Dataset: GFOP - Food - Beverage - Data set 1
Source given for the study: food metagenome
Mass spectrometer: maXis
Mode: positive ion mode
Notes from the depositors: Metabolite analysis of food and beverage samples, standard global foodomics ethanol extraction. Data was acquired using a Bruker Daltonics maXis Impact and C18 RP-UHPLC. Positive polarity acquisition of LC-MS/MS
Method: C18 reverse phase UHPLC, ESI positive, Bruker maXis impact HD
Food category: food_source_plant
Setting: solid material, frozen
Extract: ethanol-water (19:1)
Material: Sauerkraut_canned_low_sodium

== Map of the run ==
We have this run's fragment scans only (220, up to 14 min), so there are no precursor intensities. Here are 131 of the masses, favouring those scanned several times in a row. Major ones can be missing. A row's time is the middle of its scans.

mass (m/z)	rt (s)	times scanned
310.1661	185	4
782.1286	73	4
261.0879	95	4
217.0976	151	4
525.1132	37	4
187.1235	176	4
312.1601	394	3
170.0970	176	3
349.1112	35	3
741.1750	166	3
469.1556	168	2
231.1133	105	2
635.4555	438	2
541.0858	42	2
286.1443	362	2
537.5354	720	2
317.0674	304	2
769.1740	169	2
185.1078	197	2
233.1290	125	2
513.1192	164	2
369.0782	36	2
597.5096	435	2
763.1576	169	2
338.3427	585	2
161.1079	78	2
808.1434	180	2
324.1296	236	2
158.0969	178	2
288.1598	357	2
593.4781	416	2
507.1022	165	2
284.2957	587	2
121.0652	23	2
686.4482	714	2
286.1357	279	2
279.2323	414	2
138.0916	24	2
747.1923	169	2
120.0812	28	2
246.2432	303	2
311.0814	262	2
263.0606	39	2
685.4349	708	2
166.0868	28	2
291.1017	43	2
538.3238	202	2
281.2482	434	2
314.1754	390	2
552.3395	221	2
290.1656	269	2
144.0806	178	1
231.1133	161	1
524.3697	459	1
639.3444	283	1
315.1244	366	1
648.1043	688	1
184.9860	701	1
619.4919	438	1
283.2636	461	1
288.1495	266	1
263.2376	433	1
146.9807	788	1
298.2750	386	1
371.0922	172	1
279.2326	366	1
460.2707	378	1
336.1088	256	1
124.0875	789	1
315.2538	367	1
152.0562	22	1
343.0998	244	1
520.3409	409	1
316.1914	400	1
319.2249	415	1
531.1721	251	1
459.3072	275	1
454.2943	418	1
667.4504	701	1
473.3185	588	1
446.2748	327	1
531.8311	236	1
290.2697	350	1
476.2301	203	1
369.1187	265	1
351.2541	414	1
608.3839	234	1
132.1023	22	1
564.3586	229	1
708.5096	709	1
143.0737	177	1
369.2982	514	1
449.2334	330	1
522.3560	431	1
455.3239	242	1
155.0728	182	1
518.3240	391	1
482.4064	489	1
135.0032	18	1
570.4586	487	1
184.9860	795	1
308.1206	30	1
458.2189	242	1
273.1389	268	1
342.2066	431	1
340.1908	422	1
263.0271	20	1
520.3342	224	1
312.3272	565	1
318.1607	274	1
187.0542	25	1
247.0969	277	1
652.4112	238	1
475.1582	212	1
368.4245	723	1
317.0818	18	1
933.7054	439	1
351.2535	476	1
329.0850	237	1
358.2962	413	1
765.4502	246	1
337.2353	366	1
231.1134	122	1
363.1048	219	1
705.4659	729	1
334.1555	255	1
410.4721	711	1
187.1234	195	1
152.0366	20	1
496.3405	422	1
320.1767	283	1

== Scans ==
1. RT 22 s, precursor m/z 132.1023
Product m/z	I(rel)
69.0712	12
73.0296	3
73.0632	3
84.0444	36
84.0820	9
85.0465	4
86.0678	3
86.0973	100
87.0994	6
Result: [M+H]+ of C6H13NO2; a weak lead is Leucine, CC(C)CC(N)C(=O)O or something close to it. Confidence 0.62.
Fragment ions: 84.0444 = C4H6NO+ | 86.0973 = C5H12N+

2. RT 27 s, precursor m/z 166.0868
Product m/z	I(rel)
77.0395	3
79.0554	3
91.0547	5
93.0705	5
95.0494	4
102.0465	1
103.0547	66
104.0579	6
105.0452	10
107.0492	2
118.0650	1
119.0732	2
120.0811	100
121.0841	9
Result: C9H11NO2, seen as [M+H]+. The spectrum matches Phenylalanine, NC(Cc1ccccc1)C(=O)O (MSI level 2).
Fragment ions: 79.0554 = C6H7+ | 91.0547 = C7H7+ benzyl/tropylium | 93.0705 = C7H9+ | 95.0494 = C6H7O+ | 103.0547 = C8H7+ | 118.0650 = C8H8N+ | 120.0811 = C8H10N+ phenylalanine immonium

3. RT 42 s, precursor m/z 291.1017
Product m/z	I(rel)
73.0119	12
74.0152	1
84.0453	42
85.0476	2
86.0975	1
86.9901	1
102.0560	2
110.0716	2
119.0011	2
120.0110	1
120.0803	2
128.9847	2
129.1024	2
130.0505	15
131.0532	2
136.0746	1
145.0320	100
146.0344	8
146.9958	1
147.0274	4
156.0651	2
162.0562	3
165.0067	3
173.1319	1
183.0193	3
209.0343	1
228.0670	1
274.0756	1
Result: [M+H]+ of C11H18N2O5S, probably Glutamyl-S-allylcysteine, C=CCSCC(NC(=O)CCC(N)C(=O)O)C(=O)O. Confidence 0.82. Class: Carboxylic acids and derivatives.
Structure candidates for C11H18N2O5S [M+H]+, most likely first: Glutamyl-S-allylcysteine, C=CCSCC(NC(=O)CCC(N)C(=O)O)C(=O)O: 82% | not listed: 18%
Fragment ions: 73.0119 = C3H5S+ | 84.0453 = C4H6NO+ | 130.0505 = C5H8NO3+ | 145.0320 = C6H9O2S+ | 147.0274 = C9H7S+

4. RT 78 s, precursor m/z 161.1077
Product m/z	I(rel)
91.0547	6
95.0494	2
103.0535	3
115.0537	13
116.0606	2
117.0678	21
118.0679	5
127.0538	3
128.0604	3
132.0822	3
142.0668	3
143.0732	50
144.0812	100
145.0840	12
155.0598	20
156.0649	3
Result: [M+H]+ of C10H12N2, probably Tryptamine, NCCc1c[nH]c2ccccc12. Confidence 0.83. Class: Indoles and derivatives.
Structure candidates for C10H12N2 [M+H]+, most likely first: Tryptamine, NCCc1c[nH]c2ccccc12: 83% | not listed: 17%
Fragment ions: 91.0547 = C7H7+ | 115.0537 = C9H7+ | 143.0732 = C10H9N+• | 144.0812 = C10H10N+

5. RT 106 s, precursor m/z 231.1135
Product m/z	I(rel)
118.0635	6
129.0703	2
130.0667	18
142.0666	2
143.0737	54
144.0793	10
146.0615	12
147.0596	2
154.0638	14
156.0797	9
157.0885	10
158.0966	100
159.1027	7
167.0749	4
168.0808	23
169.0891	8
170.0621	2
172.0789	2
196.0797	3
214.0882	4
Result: Putatively Tetrahydroharman-3-carboxylic acid (C13H14N2O2, [M+H]+): CC1NC(C(=O)O)Cc2c1[nH]c1ccccc21 Isomers are not excluded.
Fragment ions: 143.0737 = C10H9N+• | 146.0615 = C9H8NO+ | 157.0885 = C11H11N+• | 158.0966 = C11H12N+ | 168.0808 = C12H10N+

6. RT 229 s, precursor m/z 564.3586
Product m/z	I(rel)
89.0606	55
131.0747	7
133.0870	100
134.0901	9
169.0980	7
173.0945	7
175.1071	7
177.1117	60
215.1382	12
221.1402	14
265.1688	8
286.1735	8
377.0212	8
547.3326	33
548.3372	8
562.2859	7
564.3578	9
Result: Best structure, with high confidence: dodecaethylene glycol, OCCOCCOCCOCCOCCOCCOCCOCCOCCOCCOCCOCCO (C24H50O13, [M+NH4]+). This scan alone may not settle the call. Confidence 0.93.
Structure candidates for C24H50O13 [M+NH4]+, most likely first: dodecaethylene glycol, OCCOCCOCCOCCOCCOCCOCCOCCOCCOCCOCCOCCO: 93% | not listed: 7%
Fragment ions: 89.0606 = C4H9O2+ | 133.0870 = C6H13O3+ | 547.3326 = C24H51O13+ | 564.3578 = precursor

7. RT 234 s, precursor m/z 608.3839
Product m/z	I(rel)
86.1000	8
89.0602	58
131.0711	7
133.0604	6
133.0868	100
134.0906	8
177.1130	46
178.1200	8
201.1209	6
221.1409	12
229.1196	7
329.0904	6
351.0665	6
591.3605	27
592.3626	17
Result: [M+NH4]+ of C26H54O14, probably HO-PEG13-OH, OCCOCCOCCOCCOCCOCCOCCOCCOCCOCCOCCOCCOCCO. Confidence 0.83.
Structure candidates for C26H54O14 [M+NH4]+, most likely first: HO-PEG13-OH, OCCOCCOCCOCCOCCOCCOCCOCCOCCOCCOCCOCCOCCO: 83% | not listed: 17%
Fragment ions: 89.0602 = C4H9O2+ | 131.0711 = C6H11O3+ | 133.0868 = C6H13O3+ | 177.1130 = C8H17O4+ | 221.1409 = C13H19NO2+• | 591.3605 = C26H55O14+

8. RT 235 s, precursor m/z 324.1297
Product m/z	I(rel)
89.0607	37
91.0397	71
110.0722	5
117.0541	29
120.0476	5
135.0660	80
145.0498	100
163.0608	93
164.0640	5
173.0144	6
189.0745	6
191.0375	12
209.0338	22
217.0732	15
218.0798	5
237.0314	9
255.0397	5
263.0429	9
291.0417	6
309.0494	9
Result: [M+NH4]+ of C12H18O9; best candidate, uncertain: CC(O)C(=O)OC(C)C(=O)OC(C)C(=O)OC(C)C(=O)O. Confidence 0.58.
Structure candidates for C12H18O9 [M+NH4]+, most likely first: CC(O)C(=O)OC(C)C(=O)OC(C)C(=O)OC(C)C(=O)O: 58% | CC(O)C(=O)OC(C)C(=O)OCCC(=O)OCCC(=O)O: 5% | CC(OC(=O)C(C)OC(C)C(=O)OC(C)C(=O)O)C(=O)O: 5% | not listed: 32%
Fragment ions: 89.0607 = C4H9O2+ | 91.0397 = C3H7O3+ | 117.0541 = C5H9O3+ | 135.0660 = C5H11O4+ | 145.0498 = C6H9O4+ | 163.0608 = C6H11O5+

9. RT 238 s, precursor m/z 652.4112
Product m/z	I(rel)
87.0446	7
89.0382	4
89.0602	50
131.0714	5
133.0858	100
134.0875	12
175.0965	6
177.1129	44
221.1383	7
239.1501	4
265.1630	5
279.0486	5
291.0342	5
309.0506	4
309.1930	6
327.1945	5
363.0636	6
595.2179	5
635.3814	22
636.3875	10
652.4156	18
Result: [M+NH4]+ of C28H58O15, probably HO-PEG14-OH, OCCOCCOCCOCCOCCOCCOCCOCCOCCOCCOCCOCCOCCOCCO. Confidence 0.85. Class: Organooxygen compounds.
Structure candidates for C28H58O15 [M+NH4]+, most likely first: HO-PEG14-OH, OCCOCCOCCOCCOCCOCCOCCOCCOCCOCCOCCOCCOCCOCCO: 85% | not listed: 15%
Fragment ions: 87.0446 = C4H7O2+ | 89.0382 = C7H5+ | 89.0602 = C4H9O2+ | 131.0714 = C6H11O3+ | 133.0858 = C6H13O3+ | 175.0965 = C8H15O4+ | 177.1129 = C8H17O4+ | 221.1383 = C10H21O5+ | 239.1501 = C10H23O6+ | 309.1930 = C14H29O7+ | 652.4156 = precursor

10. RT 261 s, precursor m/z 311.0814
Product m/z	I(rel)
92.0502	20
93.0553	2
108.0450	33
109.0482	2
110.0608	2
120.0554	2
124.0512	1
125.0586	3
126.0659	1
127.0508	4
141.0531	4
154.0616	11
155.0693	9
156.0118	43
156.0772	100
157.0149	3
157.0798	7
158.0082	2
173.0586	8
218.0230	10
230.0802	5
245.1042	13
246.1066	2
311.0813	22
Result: [M+H]+ of C12H14N4O4S, probably Sulfadimethoxine, COc1cc(NS(=O)(=O)c2ccc(N)cc2)nc(OC)n1. Confidence 0.79.
Structure candidates for C12H14N4O4S [M+H]+, most likely first: Sulfadimethoxine, COc1cc(NS(=O)(=O)c2ccc(N)cc2)nc(OC)n1: 79% | sulphamoprine, COc1cc(OC)nc(NS(=O)(=O)c2ccc(N)cc2)n1: 9% | Sulfadoxine, COc1ncnc(NS(=O)(=O)c2ccc(N)cc2)c1OC: 5% | not listed: 7%
Fragment ions: 92.0502 = C6H6N+ | 108.0450 = C6H6NO+ | 154.0616 = C6H8N3O2+ | 156.0118 = C6H6NO2S+ | 156.0772 = C6H10N3O2+ | 218.0230 = C6H8N3O4S+ | 245.1042 = C12H13N4O2+ | 311.0813 = precursor

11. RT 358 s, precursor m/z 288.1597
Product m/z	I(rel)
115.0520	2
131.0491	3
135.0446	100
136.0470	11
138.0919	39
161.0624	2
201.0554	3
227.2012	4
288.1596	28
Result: Putatively Piperanine (C17H21NO3, [M+H]+): O=C(C=CCCc1ccc2c(c1)OCO2)N1CCCCC1.
Fragment ions: 131.0491 = C9H7O+ | 135.0446 = C8H7O2+ methylenedioxybenzyl or methoxybenzoyl | 138.0919 = C8H12NO+ | 288.1596 = precursor

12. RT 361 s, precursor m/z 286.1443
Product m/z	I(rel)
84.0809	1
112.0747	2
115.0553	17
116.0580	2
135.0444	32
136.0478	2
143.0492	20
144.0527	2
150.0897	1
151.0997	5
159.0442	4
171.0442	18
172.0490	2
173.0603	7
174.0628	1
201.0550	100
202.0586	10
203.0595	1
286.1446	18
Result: [M+H]+, C17H19NO3, O=C(C=CC=Cc1ccc2c(c1)OCO2)N1CCCCC1, Piperine [level 2] A positional isomer or stereoisomer could give the same spectrum.
Fragment ions: 84.0809 = C5H10N+ tetrahydropyridinium (piperidine type) | 115.0553 = C9H7+ | 135.0444 = C8H7O2+ | 143.0492 = C10H7O+ | 159.0442 = C10H7O2+ | 171.0442 = C11H7O2+ | 173.0603 = C11H9O2+ | 201.0550 = C12H9O3+ | 286.1446 = precursor

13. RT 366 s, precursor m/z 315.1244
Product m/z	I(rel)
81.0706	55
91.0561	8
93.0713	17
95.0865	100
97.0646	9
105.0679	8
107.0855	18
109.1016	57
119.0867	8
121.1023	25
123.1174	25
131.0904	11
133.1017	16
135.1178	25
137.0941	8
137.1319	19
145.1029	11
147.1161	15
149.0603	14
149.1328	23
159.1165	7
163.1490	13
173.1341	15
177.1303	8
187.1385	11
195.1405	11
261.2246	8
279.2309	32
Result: [M+H]+ of C18H18O5; best candidate, uncertain: Diethylene glycol dibenzoate, O=C(OCCOCCOC(=O)c1ccccc1)c1ccccc1. This scan alone may not settle the call. Confidence 0.70.
Structure candidates for C18H18O5 [M+H]+, most likely first: Diethylene glycol dibenzoate, O=C(OCCOCCOC(=O)c1ccccc1)c1ccccc1: 70% | not listed: 30%
Fragment ions: 81.0706 = C6H9+ | 95.0865 = C7H11+ | 97.0646 = C6H9O+ | 107.0855 = C8H11+ | 109.1016 = C8H13+ | 119.0867 = C9H11+ | 121.1023 = C9H13+ | 133.1017 = C10H13+ | 135.1178 = C10H15+ | 149.0603 = C9H9O2+ | 159.1165 = C12H15+

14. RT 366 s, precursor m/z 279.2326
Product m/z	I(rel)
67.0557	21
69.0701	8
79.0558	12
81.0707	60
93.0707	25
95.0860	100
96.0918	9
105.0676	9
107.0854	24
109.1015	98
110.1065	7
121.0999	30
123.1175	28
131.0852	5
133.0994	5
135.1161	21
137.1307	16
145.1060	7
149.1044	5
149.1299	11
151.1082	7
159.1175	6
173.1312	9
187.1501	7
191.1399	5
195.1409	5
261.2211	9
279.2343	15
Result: Likely the lipid FA 18:3 (C18H30O2, [M+H]+). Confidence 0.81.
Fragment ions: 69.0701 = C5H9+ | 81.0707 = C6H9+ | 93.0707 = C7H9+ | 95.0860 = C7H11+ | 107.0854 = C8H11+ | 109.1015 = C8H13+ | 123.1175 = C9H15+ | 131.0852 = C10H11+ | 261.2211 = C18H29O+ | 279.2343 = precursor

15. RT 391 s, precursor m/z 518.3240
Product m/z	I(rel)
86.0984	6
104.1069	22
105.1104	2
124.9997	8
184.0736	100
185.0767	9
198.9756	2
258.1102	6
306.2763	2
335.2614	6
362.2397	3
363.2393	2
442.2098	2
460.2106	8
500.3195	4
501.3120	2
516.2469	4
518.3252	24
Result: Fragments are those of a lysophosphatidylcholine. Mass fits LPC 18:3, C26H48NO7P, as [M+H]+. The chain is known only by its carbons and double bonds.
Fragment ions: 104.1069 = C5H14NO+ | 124.9997 = C2H6O4P+ | 184.0736 = C5H15NO4P+ | 258.1102 = C8H21NO6P+ | 518.3252 = precursor

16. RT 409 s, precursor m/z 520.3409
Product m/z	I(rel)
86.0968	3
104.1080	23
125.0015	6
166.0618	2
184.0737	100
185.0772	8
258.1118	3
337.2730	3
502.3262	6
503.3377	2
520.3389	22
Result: Fragments are those of a lysophosphatidylcholine. Mass fits LPC 18:2, C26H50NO7P, as [M+H]+. Double-bond position and branching are not determined.
Fragment ions: 104.1080 = C5H14NO+ | 184.0737 = C5H15NO4P+ | 520.3389 = precursor

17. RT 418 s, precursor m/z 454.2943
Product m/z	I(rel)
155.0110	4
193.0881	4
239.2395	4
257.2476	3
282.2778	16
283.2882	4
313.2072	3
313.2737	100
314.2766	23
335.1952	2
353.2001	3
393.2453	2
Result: Lipid: LPE 16:0 (C21H44NO7P, [M+H]+). The spectrum gives chain length, not branching or attachment site.
Fragment ions: 313.2737 = C19H37O3+

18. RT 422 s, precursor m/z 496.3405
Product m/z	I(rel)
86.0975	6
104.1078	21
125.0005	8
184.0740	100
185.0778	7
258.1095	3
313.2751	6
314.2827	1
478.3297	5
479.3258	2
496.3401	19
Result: lysophosphatidylcholine; LPC 16:0; C24H50NO7P; [M+H]+.
Fragment ions: 86.0975 = C5H12N+ | 104.1078 = C5H14NO+ | 125.0005 = C2H6O4P+ | 184.0740 = C5H15NO4P+ | 313.2751 = C19H37O3+ | 478.3297 = C24H49NO6P+ | 496.3401 = precursor

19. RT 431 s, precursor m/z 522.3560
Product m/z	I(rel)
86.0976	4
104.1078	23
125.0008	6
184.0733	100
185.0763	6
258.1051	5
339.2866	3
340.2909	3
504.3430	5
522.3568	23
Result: Level 3: LPC 18:1 | C26H52NO7P | [M+H]+. The chain is known only by its carbons and double bonds.
Fragment ions: 86.0976 = C5H12N+ | 104.1078 = C5H14NO+ | 125.0008 = C2H6O4P+ | 184.0733 = C5H15NO4P+ | 522.3568 = precursor

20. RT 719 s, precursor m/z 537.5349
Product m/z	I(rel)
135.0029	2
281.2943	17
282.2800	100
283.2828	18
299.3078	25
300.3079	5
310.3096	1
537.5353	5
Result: [M+H]+ of C34H68N2O2; a weak lead is N-[2-(hexadecanoylamino)ethyl]hexadecanamide, CCCCCCCCCCCCCCCC(=O)NCCNC(=O)CCCCCCCCCCCCCCC or something close to it. Confidence 0.68. Class: Fatty Acyls.
Fragment ions: 282.2800 = C18H36NO+ | 299.3078 = C18H39N2O+ | 537.5353 = precursor

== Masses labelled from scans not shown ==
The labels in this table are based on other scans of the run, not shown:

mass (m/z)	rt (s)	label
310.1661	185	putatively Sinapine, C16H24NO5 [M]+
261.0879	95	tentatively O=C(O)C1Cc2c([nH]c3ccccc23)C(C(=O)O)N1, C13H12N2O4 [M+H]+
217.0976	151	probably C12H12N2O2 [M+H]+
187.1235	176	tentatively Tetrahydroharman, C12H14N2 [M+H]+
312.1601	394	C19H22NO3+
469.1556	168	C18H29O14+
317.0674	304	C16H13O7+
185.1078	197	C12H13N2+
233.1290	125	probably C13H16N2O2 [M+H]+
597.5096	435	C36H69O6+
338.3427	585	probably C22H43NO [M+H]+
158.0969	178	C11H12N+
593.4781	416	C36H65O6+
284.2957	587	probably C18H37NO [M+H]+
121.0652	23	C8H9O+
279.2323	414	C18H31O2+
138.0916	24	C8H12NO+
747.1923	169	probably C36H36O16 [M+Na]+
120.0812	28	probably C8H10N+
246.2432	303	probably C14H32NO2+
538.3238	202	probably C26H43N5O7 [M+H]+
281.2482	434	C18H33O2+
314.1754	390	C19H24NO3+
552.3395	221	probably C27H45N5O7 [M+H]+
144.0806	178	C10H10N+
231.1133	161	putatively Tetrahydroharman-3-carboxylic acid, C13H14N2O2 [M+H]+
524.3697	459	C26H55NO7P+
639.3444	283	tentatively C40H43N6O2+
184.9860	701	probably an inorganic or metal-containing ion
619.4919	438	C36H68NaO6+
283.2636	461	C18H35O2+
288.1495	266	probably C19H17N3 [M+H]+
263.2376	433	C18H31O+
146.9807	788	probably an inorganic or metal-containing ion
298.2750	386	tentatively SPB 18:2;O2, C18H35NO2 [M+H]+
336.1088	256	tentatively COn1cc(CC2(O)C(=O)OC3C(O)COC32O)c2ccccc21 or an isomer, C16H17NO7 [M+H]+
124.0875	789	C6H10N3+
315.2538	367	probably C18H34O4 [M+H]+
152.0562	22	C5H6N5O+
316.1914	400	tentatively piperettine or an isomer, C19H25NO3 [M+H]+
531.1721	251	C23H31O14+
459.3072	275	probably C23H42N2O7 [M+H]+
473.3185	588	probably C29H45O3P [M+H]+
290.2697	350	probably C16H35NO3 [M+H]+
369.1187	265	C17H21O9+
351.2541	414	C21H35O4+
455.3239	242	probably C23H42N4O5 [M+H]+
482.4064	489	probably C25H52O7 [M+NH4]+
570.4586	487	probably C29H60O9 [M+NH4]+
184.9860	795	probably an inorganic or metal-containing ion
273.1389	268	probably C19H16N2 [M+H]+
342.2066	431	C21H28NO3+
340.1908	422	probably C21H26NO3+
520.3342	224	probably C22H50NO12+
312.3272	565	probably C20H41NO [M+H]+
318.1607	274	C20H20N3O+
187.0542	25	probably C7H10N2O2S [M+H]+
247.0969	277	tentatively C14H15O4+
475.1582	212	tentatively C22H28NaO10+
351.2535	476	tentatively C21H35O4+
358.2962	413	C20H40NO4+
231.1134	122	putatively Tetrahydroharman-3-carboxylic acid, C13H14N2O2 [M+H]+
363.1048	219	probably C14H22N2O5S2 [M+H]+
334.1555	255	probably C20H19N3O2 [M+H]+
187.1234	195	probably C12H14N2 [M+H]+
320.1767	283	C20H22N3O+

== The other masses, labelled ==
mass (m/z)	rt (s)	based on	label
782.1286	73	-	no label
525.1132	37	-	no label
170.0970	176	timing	probably [M+H-NH3]+ of the molecule that gives 187.1235 (tentatively Tetrahydroharman)
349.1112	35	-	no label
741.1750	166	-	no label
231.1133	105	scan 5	putatively Tetrahydroharman-3-carboxylic acid, C13H14N2O2 [M+H]+
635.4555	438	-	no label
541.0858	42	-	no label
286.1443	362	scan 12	putatively Piperine, C17H19NO3 [M+H]+
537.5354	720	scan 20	tentatively N-[2-(hexadecanoylamino)ethyl]hexadecanamide or an isomer, C34H68N2O2 [M+H]+, usually a lab contaminant
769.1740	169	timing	probably [M+2Na-H]+ of the molecule that gives 747.1923 (C36H36O16)
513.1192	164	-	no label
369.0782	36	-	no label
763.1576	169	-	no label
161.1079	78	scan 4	likely Tryptamine, C10H12N2 [M+H]+
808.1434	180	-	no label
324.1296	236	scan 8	tentatively CC(O)C(=O)OC(C)C(=O)OC(C)C(=O)OC(C)C(=O)O, C12H18O9 [M+NH4]+
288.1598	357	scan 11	putatively Piperanine, C17H21NO3 [M+H]+
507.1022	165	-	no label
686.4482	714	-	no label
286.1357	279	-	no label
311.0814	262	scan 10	likely Sulfadimethoxine, C12H14N4O4S [M+H]+, often an added standard
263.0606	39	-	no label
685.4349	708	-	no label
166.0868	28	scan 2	putatively Phenylalanine, C9H11NO2 [M+H]+
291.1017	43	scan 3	likely Glutamyl-S-allylcysteine, C11H18N2O5S [M+H]+
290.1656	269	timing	probably [M+NH4]+ of the molecule that gives 273.1389 (C19H16N2)
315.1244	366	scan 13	tentatively Diethylene glycol dibenzoate, C18H18O5 [M+H]+, usually a lab contaminant
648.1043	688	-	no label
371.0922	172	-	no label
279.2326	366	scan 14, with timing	likely FA 18:3, C18H30O2 [M+H]+, though it may just be [M+H-2H2O]+ of the molecule that gives 315.2538 (C18H34O4)
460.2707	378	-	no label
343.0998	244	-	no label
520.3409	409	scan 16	LPC 18:2, C26H50NO7P [M+H]+
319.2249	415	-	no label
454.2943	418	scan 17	LPE 16:0, C21H44NO7P [M+H]+
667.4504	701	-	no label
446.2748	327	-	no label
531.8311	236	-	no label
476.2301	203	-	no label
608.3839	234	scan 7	likely HO-PEG13-OH, C26H54O14 [M+NH4]+, usually a lab contaminant
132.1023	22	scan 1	tentatively Leucine or an isomer, C6H13NO2 [M+H]+
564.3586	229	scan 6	likely dodecaethylene glycol, C24H50O13 [M+NH4]+, usually a lab contaminant
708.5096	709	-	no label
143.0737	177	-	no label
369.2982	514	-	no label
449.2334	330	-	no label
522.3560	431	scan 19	LPC 18:1, C26H52NO7P [M+H]+
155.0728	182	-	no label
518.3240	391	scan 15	LPC 18:3, C26H48NO7P [M+H]+
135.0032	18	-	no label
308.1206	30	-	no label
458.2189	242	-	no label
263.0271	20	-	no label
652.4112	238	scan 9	likely HO-PEG14-OH, C28H58O15 [M+NH4]+, usually a lab contaminant
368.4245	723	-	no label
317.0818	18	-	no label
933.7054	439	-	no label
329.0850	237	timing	probably [M+Na]+ of the molecule that gives 324.1296 (tentatively CC(O)C(=O)OC(C)C(=O)OC(C)C(=O)OC(C)C(=O)O)
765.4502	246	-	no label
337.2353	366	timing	probably [M+Na]+ of the molecule that gives 315.2538 (C18H34O4)
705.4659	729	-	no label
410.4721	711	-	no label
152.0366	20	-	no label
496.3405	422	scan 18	LPC 16:0, C24H50NO7P [M+H]+

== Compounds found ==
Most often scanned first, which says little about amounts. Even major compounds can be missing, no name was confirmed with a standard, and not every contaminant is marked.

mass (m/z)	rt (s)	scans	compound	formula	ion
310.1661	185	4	putatively Sinapine	C16H24NO5	[M]+
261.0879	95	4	tentatively O=C(O)C1Cc2c([nH]c3ccccc23)C(C(=O)O)N1	C13H12N2O4	[M+H]+
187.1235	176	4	tentatively Tetrahydroharman	C12H14N2	[M+H]+
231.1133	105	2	putatively Tetrahydroharman-3-carboxylic acid	C13H14N2O2	[M+H]+
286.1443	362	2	putatively Piperine	C17H19NO3	[M+H]+
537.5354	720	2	tentatively N-[2-(hexadecanoylamino)ethyl]hexadecanamide or an isomer, usually a lab contaminant	C34H68N2O2	[M+H]+
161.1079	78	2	likely Tryptamine	C10H12N2	[M+H]+
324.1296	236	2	tentatively CC(O)C(=O)OC(C)C(=O)OC(C)C(=O)OC(C)C(=O)O	C12H18O9	[M+NH4]+
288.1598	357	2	putatively Piperanine	C17H21NO3	[M+H]+
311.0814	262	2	likely Sulfadimethoxine, often an added standard	C12H14N4O4S	[M+H]+
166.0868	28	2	putatively Phenylalanine	C9H11NO2	[M+H]+
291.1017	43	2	likely Glutamyl-S-allylcysteine	C11H18N2O5S	[M+H]+
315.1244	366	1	tentatively Diethylene glycol dibenzoate, usually a lab contaminant	C18H18O5	[M+H]+
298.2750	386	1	tentatively SPB 18:2;O2	C18H35NO2	[M+H]+
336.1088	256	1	tentatively COn1cc(CC2(O)C(=O)OC3C(O)COC32O)c2ccccc21 or an isomer	C16H17NO7	[M+H]+
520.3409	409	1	LPC 18:2	C26H50NO7P	[M+H]+
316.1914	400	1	tentatively piperettine or an isomer	C19H25NO3	[M+H]+
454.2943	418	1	LPE 16:0	C21H44NO7P	[M+H]+
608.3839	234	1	likely HO-PEG13-OH, usually a lab contaminant	C26H54O14	[M+NH4]+
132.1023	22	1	tentatively Leucine or an isomer	C6H13NO2	[M+H]+
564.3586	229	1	likely dodecaethylene glycol, usually a lab contaminant	C24H50O13	[M+NH4]+
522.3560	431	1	LPC 18:1	C26H52NO7P	[M+H]+
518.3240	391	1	LPC 18:3	C26H48NO7P	[M+H]+
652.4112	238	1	likely HO-PEG14-OH, usually a lab contaminant	C28H58O15	[M+NH4]+
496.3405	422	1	LPC 16:0	C24H50NO7P	[M+H]+